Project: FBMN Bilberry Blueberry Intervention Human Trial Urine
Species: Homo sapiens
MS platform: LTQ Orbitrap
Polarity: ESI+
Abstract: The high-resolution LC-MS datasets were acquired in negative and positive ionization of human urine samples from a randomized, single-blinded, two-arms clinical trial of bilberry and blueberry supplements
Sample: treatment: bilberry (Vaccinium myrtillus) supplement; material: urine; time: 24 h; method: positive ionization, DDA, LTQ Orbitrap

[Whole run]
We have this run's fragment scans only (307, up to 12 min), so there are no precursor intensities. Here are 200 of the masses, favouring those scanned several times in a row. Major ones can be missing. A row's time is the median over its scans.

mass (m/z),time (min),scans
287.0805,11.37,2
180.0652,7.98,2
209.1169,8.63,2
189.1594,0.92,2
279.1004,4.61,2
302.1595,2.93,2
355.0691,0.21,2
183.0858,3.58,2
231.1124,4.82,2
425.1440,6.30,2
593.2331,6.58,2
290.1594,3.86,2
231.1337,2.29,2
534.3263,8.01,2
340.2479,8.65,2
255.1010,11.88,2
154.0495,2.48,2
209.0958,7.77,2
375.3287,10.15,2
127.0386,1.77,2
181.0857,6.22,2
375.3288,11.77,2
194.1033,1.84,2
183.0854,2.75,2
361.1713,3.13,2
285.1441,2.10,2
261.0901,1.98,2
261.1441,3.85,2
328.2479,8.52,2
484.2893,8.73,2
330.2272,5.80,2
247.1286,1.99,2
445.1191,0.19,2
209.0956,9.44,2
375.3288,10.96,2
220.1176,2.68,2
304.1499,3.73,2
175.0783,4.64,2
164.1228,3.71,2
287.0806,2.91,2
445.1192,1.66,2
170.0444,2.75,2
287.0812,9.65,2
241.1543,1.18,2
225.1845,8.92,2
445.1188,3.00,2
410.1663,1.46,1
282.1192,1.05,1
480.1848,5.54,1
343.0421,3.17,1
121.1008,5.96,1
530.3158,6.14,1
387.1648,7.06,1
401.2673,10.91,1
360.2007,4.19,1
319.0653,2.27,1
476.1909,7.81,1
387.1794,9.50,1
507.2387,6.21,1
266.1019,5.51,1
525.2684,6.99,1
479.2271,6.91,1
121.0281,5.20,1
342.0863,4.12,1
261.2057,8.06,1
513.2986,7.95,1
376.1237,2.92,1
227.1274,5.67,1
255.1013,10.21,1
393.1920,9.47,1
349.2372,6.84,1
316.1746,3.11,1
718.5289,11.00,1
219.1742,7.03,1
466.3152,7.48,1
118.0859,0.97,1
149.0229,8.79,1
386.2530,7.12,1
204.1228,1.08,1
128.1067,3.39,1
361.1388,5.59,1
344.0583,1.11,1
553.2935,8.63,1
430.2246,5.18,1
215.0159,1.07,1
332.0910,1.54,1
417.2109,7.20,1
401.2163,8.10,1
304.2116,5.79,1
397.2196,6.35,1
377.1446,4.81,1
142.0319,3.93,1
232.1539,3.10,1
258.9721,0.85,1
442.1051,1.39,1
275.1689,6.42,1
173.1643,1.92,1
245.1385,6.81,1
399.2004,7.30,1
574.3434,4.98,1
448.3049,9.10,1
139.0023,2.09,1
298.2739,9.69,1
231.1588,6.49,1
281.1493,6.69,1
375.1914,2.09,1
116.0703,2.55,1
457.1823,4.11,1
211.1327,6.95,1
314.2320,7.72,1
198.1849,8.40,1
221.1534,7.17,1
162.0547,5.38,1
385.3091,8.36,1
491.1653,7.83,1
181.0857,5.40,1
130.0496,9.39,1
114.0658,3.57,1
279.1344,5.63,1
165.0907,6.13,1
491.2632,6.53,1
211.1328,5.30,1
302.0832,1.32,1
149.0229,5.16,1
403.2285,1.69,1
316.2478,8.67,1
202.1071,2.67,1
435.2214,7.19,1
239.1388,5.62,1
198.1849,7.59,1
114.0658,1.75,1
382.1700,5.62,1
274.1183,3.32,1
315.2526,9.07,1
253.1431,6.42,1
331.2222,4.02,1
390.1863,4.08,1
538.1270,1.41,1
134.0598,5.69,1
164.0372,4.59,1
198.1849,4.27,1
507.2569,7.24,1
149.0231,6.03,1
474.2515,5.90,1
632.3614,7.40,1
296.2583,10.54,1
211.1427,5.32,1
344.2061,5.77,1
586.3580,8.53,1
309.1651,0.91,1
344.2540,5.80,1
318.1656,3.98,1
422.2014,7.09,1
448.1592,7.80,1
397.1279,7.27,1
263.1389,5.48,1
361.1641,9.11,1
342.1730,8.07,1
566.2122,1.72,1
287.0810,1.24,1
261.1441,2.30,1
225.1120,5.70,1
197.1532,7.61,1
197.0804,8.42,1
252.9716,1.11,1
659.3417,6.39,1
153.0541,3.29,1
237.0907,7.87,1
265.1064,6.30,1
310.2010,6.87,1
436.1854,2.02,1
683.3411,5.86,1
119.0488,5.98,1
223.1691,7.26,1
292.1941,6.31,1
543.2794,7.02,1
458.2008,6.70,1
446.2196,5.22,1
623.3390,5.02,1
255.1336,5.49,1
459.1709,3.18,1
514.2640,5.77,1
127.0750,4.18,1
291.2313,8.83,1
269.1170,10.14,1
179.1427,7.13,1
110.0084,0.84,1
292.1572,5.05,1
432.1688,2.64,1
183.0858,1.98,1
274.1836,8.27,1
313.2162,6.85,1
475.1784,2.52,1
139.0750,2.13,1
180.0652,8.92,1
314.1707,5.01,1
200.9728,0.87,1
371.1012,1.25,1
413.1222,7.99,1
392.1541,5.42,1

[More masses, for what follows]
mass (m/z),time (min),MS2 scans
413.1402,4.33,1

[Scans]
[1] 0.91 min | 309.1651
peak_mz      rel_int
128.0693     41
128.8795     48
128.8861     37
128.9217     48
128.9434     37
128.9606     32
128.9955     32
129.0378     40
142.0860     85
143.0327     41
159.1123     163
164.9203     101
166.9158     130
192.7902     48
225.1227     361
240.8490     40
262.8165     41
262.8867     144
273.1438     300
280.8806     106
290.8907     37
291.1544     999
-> [M+H]+ of C12H24N2O7; best candidate, uncertain: fructosyl-lysine, NC(CCCCNCC(=O)C(O)C(O)C(O)CO)C(=O)O. This scan alone may not settle the call. (p = 0.53).
Structure candidates for C12H24N2O7 [M+H]+, most likely first: fructosyl-lysine, NC(CCCCNCC(=O)C(O)C(O)C(O)CO)C(=O)O, p=53%; NC(CCCCNC(C=O)C(O)C(O)C(O)CO)C(=O)O, p=3%; NCCCCC(NCC1(O)OCC(O)C(O)C1O)C(=O)O, p=3%; something else, p=41%
Assigned peaks: 291.1544: C12H23N2O6+ (H2O lost); 273.1438: C12H21N2O5+ (2 H2O lost); 225.1227: C11H17N2O3+; 159.1123: C7H15N2O2+ (C5H10O5 lost); 143.0327: C6H7O4+; 142.0860: C7H12NO2+ (C5H13NO5 lost)

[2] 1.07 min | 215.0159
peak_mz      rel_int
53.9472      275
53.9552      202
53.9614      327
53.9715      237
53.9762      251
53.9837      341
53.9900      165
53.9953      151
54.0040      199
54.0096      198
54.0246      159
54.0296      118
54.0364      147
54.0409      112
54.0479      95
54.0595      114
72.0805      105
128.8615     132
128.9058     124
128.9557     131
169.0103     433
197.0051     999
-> [M+Na]+ of C6H8O7; best candidate, uncertain: Citric acid, O=C(O)CC(O)(CC(=O)O)C(=O)O. Much of the strong signal is not assigned to this ion.

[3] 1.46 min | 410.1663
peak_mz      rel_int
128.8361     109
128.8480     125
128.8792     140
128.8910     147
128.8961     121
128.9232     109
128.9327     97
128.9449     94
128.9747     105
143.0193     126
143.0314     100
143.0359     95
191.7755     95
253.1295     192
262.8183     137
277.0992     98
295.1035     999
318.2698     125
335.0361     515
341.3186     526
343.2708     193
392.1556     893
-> [M+H]+ of C17H23N5O7; best candidate, uncertain: Queuosine, N=c1nc(O)c2c(CNC3C=CC(O)C3O)cn(C3OC(CO)C(O)C3O)c2[nH]1. Much of the strong signal is not assigned to this ion.

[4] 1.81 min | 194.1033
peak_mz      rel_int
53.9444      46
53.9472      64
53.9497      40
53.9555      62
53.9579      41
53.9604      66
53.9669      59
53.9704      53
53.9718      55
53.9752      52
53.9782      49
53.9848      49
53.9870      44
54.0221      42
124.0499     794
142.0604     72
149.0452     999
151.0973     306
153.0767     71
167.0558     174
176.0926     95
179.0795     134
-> C8H12N5O+; most likely C8H11N5O as [M+H]+. No structure assigned. (p = 0.98).
Assigned peaks: 179.0795: C7H9N5O+•; 176.0926: C8H10N5+ (H2O lost); 153.0767: C6H9N4O+ (C2H3N lost); 151.0973: C7H11N4+ (HNCO lost); 149.0452: C6H5N4O+ (C2H7N lost); 124.0499: C5H6N3O+ (C3H6N2 lost)

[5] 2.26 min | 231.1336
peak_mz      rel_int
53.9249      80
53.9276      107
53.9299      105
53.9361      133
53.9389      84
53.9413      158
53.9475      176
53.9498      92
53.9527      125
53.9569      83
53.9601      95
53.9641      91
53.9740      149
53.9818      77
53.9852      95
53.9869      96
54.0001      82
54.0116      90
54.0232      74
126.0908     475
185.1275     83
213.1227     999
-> Tentatively N,N'-Diacetyl-lysine, CC(=O)NCCCCC(NC(C)=O)C(=O)O or a related isomer (C10H18N2O4, [M+H]+). (p = 0.51). Likely class: Carboxylic acids and derivatives.
Structure candidates for C10H18N2O4 [M+H]+, most likely first: N,N'-Diacetyl-lysine, CC(=O)NCCCCC(NC(C)=O)C(=O)O, p=37%; something else, p=63%
Assigned peaks: 213.1227: C10H17N2O3+ (H2O lost); 185.1275: C9H17N2O2+ (CH2O2 lost); 126.0908: C7H12NO+ (C3H7NO3 lost)

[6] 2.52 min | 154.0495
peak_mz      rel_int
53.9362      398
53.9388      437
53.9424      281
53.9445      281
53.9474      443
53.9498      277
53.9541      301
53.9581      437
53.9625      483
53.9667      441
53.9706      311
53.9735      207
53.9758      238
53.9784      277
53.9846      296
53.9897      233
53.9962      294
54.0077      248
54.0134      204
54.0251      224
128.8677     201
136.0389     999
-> C7H8NO3+; most likely C7H7NO3 as [M+H]+. No structure assigned. Much of the strong signal is not assigned to this ion.

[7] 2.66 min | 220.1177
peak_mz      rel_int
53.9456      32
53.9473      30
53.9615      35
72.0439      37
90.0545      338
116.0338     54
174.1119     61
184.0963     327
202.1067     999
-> Likely pantothenic acid, CC(C)(CO)C(O)C(=O)NCCC(=O)O (C9H17NO5, [M+H]+). (p = 0.78).
Structure candidates for C9H17NO5 [M+H]+, most likely first: pantothenic acid, CC(C)(CO)C(O)C(=O)NCCC(=O)O, p=78%; CC(C)(CO)C(O)C(=O)OCCC(N)=O, p=3%; something else, p=19%
Assigned peaks: 202.1067: C9H16NO4+ (H2O lost); 184.0963: C9H14NO3+ (2 H2O lost); 174.1119: C8H16NO3+ (CH2O2 lost); 116.0338: C4H6NO3+ (C5H12O2 lost); 90.0545: C3H8NO2+ (C6H10O3 lost)

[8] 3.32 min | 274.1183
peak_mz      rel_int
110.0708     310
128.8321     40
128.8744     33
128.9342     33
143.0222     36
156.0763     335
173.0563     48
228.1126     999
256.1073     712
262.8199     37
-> Tentatively O=C(Cc1ccccc1)NC(Cc1cnc[nH]1)C(=O)O or a related isomer (C14H15N3O3, [M+H]+). (p = 0.56).
Structure candidates for C14H15N3O3 [M+H]+, most likely first: O=C(Cc1ccccc1)NC(Cc1cnc[nH]1)C(=O)O, p=15%; something else, p=85%
Assigned peaks: 256.1073: C14H14N3O2+ (H2O lost); 228.1126: C13H14N3O+ (CH2O2 lost); 156.0763: C6H10N3O2+ (C8H6O lost); 110.0708: C5H8N3+ (C9H8O3 lost)

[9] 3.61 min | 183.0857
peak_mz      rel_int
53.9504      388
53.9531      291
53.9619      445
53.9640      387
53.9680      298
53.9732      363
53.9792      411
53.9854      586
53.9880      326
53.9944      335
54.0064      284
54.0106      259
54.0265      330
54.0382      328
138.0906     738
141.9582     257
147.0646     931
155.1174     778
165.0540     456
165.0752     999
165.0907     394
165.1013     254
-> Tentatively Mannitol, OCC(O)C(O)C(O)C(O)CO or a related isomer (C6H14O6, [M+H]+). Much of the strong signal is not assigned to this ion.

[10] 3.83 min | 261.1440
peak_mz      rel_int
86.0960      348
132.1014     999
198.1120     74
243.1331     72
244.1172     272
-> [M+H]+ of C11H20N2O5. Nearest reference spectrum gamma-Glutamylleucine, CC(C)CC(NC(=O)CCC(N)C(=O)O)C(=O)O; the fit is partial, so an isomer is as likely.
Assigned peaks: 244.1172: C11H18NO5+ (NH3 lost); 243.1331: C11H19N2O4+ (H2O lost); 198.1120: C10H16NO3+ (CH5NO2 lost); 132.1014: C6H14NO2+ (C5H7NO3 lost); 86.0960: C5H12N+ (C6H9NO5 lost)

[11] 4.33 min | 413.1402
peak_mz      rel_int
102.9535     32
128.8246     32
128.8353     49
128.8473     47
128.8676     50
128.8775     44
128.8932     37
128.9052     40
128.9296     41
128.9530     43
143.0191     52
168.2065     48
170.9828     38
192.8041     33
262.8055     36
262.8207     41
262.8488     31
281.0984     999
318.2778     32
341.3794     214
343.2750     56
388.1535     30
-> Likely N6-Threonylcarbamoyladenosine, CC(O)C(NC(=O)Nc1ncnc2c1ncn2C1OC(CO)C(O)C1O)C(=O)O (C15H20N6O8, [M+H]+). This scan alone may not settle the call. (p = 0.76).
Structure candidates for C15H20N6O8 [M+H]+, most likely first: N6-Threonylcarbamoyladenosine, CC(O)C(NC(=O)Nc1ncnc2c1ncn2C1OC(CO)C(O)C1O)C(=O)O, p=76%; something else, p=24%
Assigned peaks: 281.0984: C10H13N6O4+ (C5H8O4 lost)

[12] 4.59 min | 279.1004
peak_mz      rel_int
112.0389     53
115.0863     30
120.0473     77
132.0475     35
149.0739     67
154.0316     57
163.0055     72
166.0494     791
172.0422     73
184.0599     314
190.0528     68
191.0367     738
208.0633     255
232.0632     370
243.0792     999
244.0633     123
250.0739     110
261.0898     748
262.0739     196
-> C10H19N2O5S+; most likely C10H18N2O5S as [M+H]+. No structure assigned. (p = 0.99).
Assigned peaks: 262.0739: C10H16NO5S+ (NH3 lost); 261.0898: C10H17N2O4S+ (H2O lost); 250.0739: C9H16NO5S+ (CH3N lost); 244.0633: C10H14NO4S+ (H2O + NH3 lost); 243.0792: C10H15N2O3S+ (2 H2O lost); 232.0632: C9H14NO4S+ (CH5NO lost); 208.0633: C7H14NO4S+ (C3H5NO lost); 191.0367: C7H11O4S+ (C3H8N2O lost); 190.0528: C7H12NO3S+ (C3H7NO2 lost); 184.0599: C8H10NO4+; 172.0422: C7H10NO2S+ (C3H9NO3 lost); 166.0494: C8H8NO3+; 163.0055: C5H7O4S+ (C5H12N2O lost); 154.0316: C7H8NOS+; 149.0739: C5H13N2OS+ (C5H6O4 lost); 120.0473: C4H10NOS+ (C6H9NO4 lost); 112.0389: C5H6NO2+ (C5H13NO3S lost)

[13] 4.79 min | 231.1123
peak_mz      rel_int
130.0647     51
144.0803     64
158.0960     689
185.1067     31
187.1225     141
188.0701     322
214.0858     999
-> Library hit: Tetrahydroharman-3-carboxylic acid; C13H14N2O2; [M+H]+; OC(=O)C1Cc2c([nH]c3ccccc23)C(C)N1.
Assigned peaks: 214.0858: C13H12NO2+ (NH3 lost); 188.0701: C11H10NO2+ (C2H5N lost); 187.1225: C12H15N2+ (CO2 lost); 185.1067: C12H13N2+ (CH2O2 lost); 158.0960: C11H12N+ (C2H3NO2 lost); 144.0803: C10H10N+ (C3H5NO2 lost); 130.0647: C9H8N+ indolylmethyl (quinolinium)

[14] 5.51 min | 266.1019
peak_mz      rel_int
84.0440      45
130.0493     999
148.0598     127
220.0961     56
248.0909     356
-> [M+H]+ of C13H15NO5; best candidate, uncertain: N-Phenylacetylglutamic acid, O=C(O)CCC(NC(=O)Cc1ccccc1)C(=O)O. (p = 0.51).
Structure candidates for C13H15NO5 [M+H]+, most likely first: N-Phenylacetylglutamic acid, O=C(O)CCC(NC(=O)Cc1ccccc1)C(=O)O, p=51%; something else, p=49%
Assigned peaks: 248.0909: C13H14NO4+ (H2O lost); 220.0961: C12H14NO3+ (CH2O2 lost); 148.0598: C5H10NO4+ (C8H6O lost); 130.0493: C5H8NO3+ (C8H8O2 lost); 84.0440: C4H6NO+ (C9H10O4 lost)

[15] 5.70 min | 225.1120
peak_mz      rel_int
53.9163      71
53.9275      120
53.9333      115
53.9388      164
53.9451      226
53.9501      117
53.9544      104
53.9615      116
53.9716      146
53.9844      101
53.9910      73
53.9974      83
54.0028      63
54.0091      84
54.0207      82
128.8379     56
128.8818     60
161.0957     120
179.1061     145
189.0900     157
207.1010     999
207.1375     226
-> [M+H]+ of C12H16O4; best candidate, uncertain: Olivetolcarboxylic acid, CCCCCc1cc(O)cc(O)c1C(=O)O. Much of the strong signal is not assigned to this ion.

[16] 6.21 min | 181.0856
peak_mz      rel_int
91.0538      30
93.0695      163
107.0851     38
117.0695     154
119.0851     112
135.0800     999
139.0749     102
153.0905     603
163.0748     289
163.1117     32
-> C10H13O3+; most likely C10H12O3 as [M+H]+. No structure assigned. (p = 0.89).
Assigned peaks: 163.0748: C10H11O2+ (H2O lost); 153.0905: C9H13O2+ (CO lost); 139.0749: C8H11O2+ (C2H2O lost); 135.0800: C9H11O+ (CH2O2 lost); 119.0851: C9H11+ (CH2O3 lost); 117.0695: C9H9+ (CH2O2 + H2O lost); 93.0695: C7H9+ (C3H4O3 lost)

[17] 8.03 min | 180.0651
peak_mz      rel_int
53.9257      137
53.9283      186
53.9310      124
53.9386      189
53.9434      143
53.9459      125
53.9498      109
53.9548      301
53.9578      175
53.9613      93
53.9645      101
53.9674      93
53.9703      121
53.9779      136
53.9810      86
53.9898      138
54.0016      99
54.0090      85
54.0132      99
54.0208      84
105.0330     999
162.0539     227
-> Tentatively Hippuric acid, O=C(O)CNC(=O)c1ccccc1 or a related isomer (C9H9NO3, [M+H]+). Much of the strong signal is not assigned to this ion.

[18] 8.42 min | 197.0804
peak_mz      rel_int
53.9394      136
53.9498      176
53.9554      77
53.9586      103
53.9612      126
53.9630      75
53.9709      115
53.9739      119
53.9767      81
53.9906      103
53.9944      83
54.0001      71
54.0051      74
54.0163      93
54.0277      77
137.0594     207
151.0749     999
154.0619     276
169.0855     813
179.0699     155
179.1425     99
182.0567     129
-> [M+H]+ of C10H12O4; best candidate, uncertain: Cantharidin, CC12C(=O)OC(=O)C1(C)C1CCC2O1. (p = 0.56).
Structure candidates for C10H12O4 [M+H]+, most likely first: Cantharidin, CC12C(=O)OC(=O)C1(C)C1CCC2O1, p=56%; something else, p=44%
Assigned peaks: 182.0567: C9H10O4+•; 179.0699: C10H11O3+ (H2O lost); 169.0855: C9H13O3+ (CO lost); 154.0619: C8H10O3+•; 151.0749: C9H11O2+ (CH2O2 lost); 137.0594: C8H9O2+ (C2H4O2 lost)

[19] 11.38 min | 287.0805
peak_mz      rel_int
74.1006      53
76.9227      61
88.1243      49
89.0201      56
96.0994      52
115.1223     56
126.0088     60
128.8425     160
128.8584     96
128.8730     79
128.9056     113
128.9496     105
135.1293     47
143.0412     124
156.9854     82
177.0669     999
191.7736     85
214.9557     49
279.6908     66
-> [M+H]+ of C9H20O6P2; best candidate, uncertain: CCC1(COP(C)(=O)OC)COP(C)(=O)OC1. (p = 0.57).
Structure candidates for C9H20O6P2 [M+H]+, most likely first: CCC1(COP(C)(=O)OC)COP(C)(=O)OC1, p=57%; something else, p=43%
Assigned peaks: 177.0669: C7H14O3P+ (C2H7O3P lost)

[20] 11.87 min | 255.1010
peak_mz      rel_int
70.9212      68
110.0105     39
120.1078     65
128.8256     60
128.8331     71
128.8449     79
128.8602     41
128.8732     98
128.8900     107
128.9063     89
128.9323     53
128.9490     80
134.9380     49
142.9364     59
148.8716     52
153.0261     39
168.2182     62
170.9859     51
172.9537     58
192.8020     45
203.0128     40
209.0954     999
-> C16H15O3+; most likely C16H14O3 as [M+H]+. No structure assigned. (p = 0.76).
Structure candidates for C16H14O3 [M+H]+, most likely first: Ketoprofen, CC(C(=O)O)c1cccc(C(=O)c2ccccc2)c1, p=17%; something else, p=83%
Assigned peaks: 209.0954: C15H13O+ (CH2O2 lost)

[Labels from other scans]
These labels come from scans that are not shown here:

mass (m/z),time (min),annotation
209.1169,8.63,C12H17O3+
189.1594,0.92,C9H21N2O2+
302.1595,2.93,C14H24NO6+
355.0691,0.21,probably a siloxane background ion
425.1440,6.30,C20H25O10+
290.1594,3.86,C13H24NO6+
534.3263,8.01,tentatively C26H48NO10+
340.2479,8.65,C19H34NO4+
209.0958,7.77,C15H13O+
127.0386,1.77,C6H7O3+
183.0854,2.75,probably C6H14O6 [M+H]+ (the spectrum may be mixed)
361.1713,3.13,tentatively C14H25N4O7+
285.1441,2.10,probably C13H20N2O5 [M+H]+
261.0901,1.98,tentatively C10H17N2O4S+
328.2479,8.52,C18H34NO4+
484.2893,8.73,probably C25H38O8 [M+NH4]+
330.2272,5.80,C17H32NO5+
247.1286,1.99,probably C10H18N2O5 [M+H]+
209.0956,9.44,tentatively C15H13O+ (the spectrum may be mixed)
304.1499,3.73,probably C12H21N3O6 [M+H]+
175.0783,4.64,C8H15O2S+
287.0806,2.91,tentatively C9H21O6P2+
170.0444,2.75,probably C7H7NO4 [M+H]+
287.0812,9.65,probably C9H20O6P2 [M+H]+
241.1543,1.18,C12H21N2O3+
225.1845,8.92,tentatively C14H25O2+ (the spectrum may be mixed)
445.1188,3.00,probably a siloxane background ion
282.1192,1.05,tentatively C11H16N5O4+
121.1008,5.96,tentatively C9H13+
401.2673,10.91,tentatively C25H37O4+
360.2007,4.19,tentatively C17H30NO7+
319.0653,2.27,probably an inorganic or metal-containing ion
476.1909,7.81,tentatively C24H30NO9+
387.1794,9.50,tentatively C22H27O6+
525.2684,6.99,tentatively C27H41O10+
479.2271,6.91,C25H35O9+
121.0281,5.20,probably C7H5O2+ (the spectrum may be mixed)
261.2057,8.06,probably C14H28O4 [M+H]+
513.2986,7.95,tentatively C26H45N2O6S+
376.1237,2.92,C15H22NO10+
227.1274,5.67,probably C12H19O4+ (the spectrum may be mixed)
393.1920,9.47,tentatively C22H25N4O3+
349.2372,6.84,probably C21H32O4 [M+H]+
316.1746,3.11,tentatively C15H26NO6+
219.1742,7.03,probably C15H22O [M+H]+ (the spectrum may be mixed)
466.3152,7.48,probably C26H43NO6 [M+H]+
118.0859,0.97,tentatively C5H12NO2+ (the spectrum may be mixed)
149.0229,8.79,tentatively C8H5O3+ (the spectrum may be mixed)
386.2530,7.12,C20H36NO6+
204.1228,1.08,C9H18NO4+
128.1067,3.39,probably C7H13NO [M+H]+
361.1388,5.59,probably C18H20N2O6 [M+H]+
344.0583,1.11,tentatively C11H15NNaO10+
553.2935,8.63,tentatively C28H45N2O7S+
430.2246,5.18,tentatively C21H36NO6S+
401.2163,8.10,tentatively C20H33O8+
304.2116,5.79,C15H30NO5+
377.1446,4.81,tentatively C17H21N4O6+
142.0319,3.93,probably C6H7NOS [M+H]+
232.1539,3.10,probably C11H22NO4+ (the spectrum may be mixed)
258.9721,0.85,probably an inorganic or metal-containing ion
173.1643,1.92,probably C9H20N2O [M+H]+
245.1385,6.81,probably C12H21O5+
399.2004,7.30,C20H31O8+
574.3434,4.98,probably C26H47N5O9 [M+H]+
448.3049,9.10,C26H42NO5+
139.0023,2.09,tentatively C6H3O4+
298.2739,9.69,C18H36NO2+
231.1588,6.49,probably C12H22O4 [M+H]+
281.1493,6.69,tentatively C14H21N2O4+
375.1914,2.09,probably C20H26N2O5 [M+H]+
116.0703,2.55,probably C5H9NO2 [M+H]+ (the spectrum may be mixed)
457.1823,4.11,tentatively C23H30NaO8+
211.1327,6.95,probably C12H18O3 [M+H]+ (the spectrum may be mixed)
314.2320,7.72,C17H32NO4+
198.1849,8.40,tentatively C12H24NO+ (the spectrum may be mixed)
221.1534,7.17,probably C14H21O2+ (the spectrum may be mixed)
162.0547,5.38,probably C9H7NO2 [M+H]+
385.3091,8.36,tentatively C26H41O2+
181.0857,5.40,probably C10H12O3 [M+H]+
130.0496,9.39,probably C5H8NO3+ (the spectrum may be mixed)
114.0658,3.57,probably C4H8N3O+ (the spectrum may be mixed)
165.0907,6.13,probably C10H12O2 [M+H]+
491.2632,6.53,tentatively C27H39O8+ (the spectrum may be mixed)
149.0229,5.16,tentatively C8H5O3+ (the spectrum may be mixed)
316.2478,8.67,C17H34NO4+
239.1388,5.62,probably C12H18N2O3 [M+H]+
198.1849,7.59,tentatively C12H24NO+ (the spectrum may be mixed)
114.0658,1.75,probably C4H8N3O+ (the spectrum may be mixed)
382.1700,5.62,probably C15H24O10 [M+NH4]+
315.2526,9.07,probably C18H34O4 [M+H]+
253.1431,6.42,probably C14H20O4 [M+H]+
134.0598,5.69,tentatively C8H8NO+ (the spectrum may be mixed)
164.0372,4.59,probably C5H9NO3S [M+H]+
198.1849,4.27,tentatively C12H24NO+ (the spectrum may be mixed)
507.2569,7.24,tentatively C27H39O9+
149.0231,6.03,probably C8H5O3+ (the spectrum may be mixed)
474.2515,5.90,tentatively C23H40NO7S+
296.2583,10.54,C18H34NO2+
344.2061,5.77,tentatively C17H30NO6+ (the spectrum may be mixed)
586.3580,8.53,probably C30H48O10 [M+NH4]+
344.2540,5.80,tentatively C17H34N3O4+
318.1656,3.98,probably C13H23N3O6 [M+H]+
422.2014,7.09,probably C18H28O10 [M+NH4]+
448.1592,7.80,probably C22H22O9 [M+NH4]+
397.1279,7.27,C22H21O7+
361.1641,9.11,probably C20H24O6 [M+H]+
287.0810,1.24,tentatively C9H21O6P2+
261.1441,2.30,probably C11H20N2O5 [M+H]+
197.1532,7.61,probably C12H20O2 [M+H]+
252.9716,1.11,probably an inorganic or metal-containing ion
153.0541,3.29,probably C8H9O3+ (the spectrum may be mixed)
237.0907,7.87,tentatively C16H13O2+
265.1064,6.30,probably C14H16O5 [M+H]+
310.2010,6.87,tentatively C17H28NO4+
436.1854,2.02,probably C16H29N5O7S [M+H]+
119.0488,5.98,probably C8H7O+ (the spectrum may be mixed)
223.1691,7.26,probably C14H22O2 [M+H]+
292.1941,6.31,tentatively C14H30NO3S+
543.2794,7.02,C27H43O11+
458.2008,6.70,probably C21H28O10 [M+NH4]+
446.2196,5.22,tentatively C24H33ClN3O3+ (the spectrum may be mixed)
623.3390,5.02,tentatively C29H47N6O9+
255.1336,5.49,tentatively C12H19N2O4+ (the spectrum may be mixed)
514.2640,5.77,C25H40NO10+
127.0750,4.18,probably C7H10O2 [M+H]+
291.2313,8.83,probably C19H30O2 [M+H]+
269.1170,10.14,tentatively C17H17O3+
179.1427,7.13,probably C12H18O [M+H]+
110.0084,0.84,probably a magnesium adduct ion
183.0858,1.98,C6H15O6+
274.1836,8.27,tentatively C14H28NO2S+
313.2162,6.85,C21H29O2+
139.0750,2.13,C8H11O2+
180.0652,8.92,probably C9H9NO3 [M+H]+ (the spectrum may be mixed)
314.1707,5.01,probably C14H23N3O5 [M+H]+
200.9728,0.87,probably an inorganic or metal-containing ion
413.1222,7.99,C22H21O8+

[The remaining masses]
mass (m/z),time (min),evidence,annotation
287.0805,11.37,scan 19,"tentatively CCC1(COP(C)(=O)OC)COP(C)(=O)OC1, C9H20O6P2 [M+H]+, usually a lab contaminant"
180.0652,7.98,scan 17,"tentatively Hippuric acid or an isomer, C9H9NO3 [M+H]+ (the spectrum may be mixed)"
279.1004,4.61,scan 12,probably C10H18N2O5S [M+H]+
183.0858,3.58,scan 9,"tentatively Mannitol or an isomer, C6H14O6 [M+H]+ (the spectrum may be mixed)"
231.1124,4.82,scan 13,"putatively Tetrahydroharman-3-carboxylic acid, C13H14N2O2 [M+H]+"
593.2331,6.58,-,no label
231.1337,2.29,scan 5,"tentatively N,N'-Diacetyl-lysine or an isomer, C10H18N2O4 [M+H]+"
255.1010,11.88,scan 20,probably C16H14O3 [M+H]+
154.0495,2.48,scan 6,probably C7H7NO3 [M+H]+ (the spectrum may be mixed)
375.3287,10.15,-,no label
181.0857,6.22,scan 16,probably C10H12O3 [M+H]+
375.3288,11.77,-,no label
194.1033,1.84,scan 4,probably C8H11N5O [M+H]+
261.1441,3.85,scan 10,"tentatively gamma-Glutamylleucine or an isomer, C11H20N2O5 [M+H]+"
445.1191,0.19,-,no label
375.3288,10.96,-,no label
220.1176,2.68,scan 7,"likely pantothenic acid, C9H17NO5 [M+H]+"
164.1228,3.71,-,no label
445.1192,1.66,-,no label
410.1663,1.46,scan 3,"tentatively Queuosine, C17H23N5O7 [M+H]+ (the spectrum may be mixed)"
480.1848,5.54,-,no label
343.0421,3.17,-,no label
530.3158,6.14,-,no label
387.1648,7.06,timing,probably [M+H-H2O]+ of the molecule that gives 422.2014 (C18H28O10)
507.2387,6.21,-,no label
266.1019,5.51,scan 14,"tentatively N-Phenylacetylglutamic acid, C13H15NO5 [M+H]+"
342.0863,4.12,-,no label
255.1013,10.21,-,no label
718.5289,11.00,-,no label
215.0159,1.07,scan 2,"tentatively Citric acid, C6H8O7 [M+Na]+ (the spectrum may be mixed)"
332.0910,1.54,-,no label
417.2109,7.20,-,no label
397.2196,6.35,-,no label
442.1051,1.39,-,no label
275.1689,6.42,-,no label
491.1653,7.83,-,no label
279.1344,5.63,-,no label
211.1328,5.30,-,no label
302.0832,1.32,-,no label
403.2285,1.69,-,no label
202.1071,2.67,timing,probably [M+H-H2O]+ of the molecule that gives 220.1176 (likely pantothenic acid)
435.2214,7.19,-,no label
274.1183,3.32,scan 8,"tentatively O=C(Cc1ccccc1)NC(Cc1cnc[nH]1)C(=O)O or an isomer, C14H15N3O3 [M+H]+"
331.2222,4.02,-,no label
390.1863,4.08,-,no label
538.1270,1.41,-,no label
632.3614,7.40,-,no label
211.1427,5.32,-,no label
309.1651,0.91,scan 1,"tentatively fructosyl-lysine, C12H24N2O7 [M+H]+"
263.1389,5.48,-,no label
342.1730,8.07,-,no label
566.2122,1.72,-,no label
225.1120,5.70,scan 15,"tentatively Olivetolcarboxylic acid, C12H16O4 [M+H]+ (the spectrum may be mixed)"
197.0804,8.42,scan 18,"tentatively Cantharidin, C10H12O4 [M+H]+"
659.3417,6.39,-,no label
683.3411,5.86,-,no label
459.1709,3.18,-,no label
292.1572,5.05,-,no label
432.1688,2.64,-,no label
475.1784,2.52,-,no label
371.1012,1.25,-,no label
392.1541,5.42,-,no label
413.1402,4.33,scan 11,"likely N6-Threonylcarbamoyladenosine, C15H20N6O8 [M+H]+"

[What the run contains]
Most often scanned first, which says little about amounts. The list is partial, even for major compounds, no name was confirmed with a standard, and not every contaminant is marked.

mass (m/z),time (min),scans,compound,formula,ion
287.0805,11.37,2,"tentatively CCC1(COP(C)(=O)OC)COP(C)(=O)OC1, usually a lab contaminant",C9H20O6P2,[M+H]+
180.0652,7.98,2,tentatively Hippuric acid or an isomer (the spectrum may be mixed),C9H9NO3,[M+H]+
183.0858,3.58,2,tentatively Mannitol or an isomer (the spectrum may be mixed),C6H14O6,[M+H]+
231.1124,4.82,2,putatively Tetrahydroharman-3-carboxylic acid,C13H14N2O2,[M+H]+
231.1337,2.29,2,"tentatively N,N'-Diacetyl-lysine or an isomer",C10H18N2O4,[M+H]+
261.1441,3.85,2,tentatively gamma-Glutamylleucine or an isomer,C11H20N2O5,[M+H]+
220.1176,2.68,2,likely pantothenic acid,C9H17NO5,[M+H]+
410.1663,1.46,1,tentatively Queuosine (the spectrum may be mixed),C17H23N5O7,[M+H]+
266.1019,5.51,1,tentatively N-Phenylacetylglutamic acid,C13H15NO5,[M+H]+
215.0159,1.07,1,tentatively Citric acid (the spectrum may be mixed),C6H8O7,[M+Na]+
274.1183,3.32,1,tentatively O=C(Cc1ccccc1)NC(Cc1cnc[nH]1)C(=O)O or an isomer,C14H15N3O3,[M+H]+
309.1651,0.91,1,tentatively fructosyl-lysine,C12H24N2O7,[M+H]+
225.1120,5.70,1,tentatively Olivetolcarboxylic acid (the spectrum may be mixed),C12H16O4,[M+H]+
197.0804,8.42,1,tentatively Cantharidin,C10H12O4,[M+H]+
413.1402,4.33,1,likely N6-Threonylcarbamoyladenosine,C15H20N6O8,[M+H]+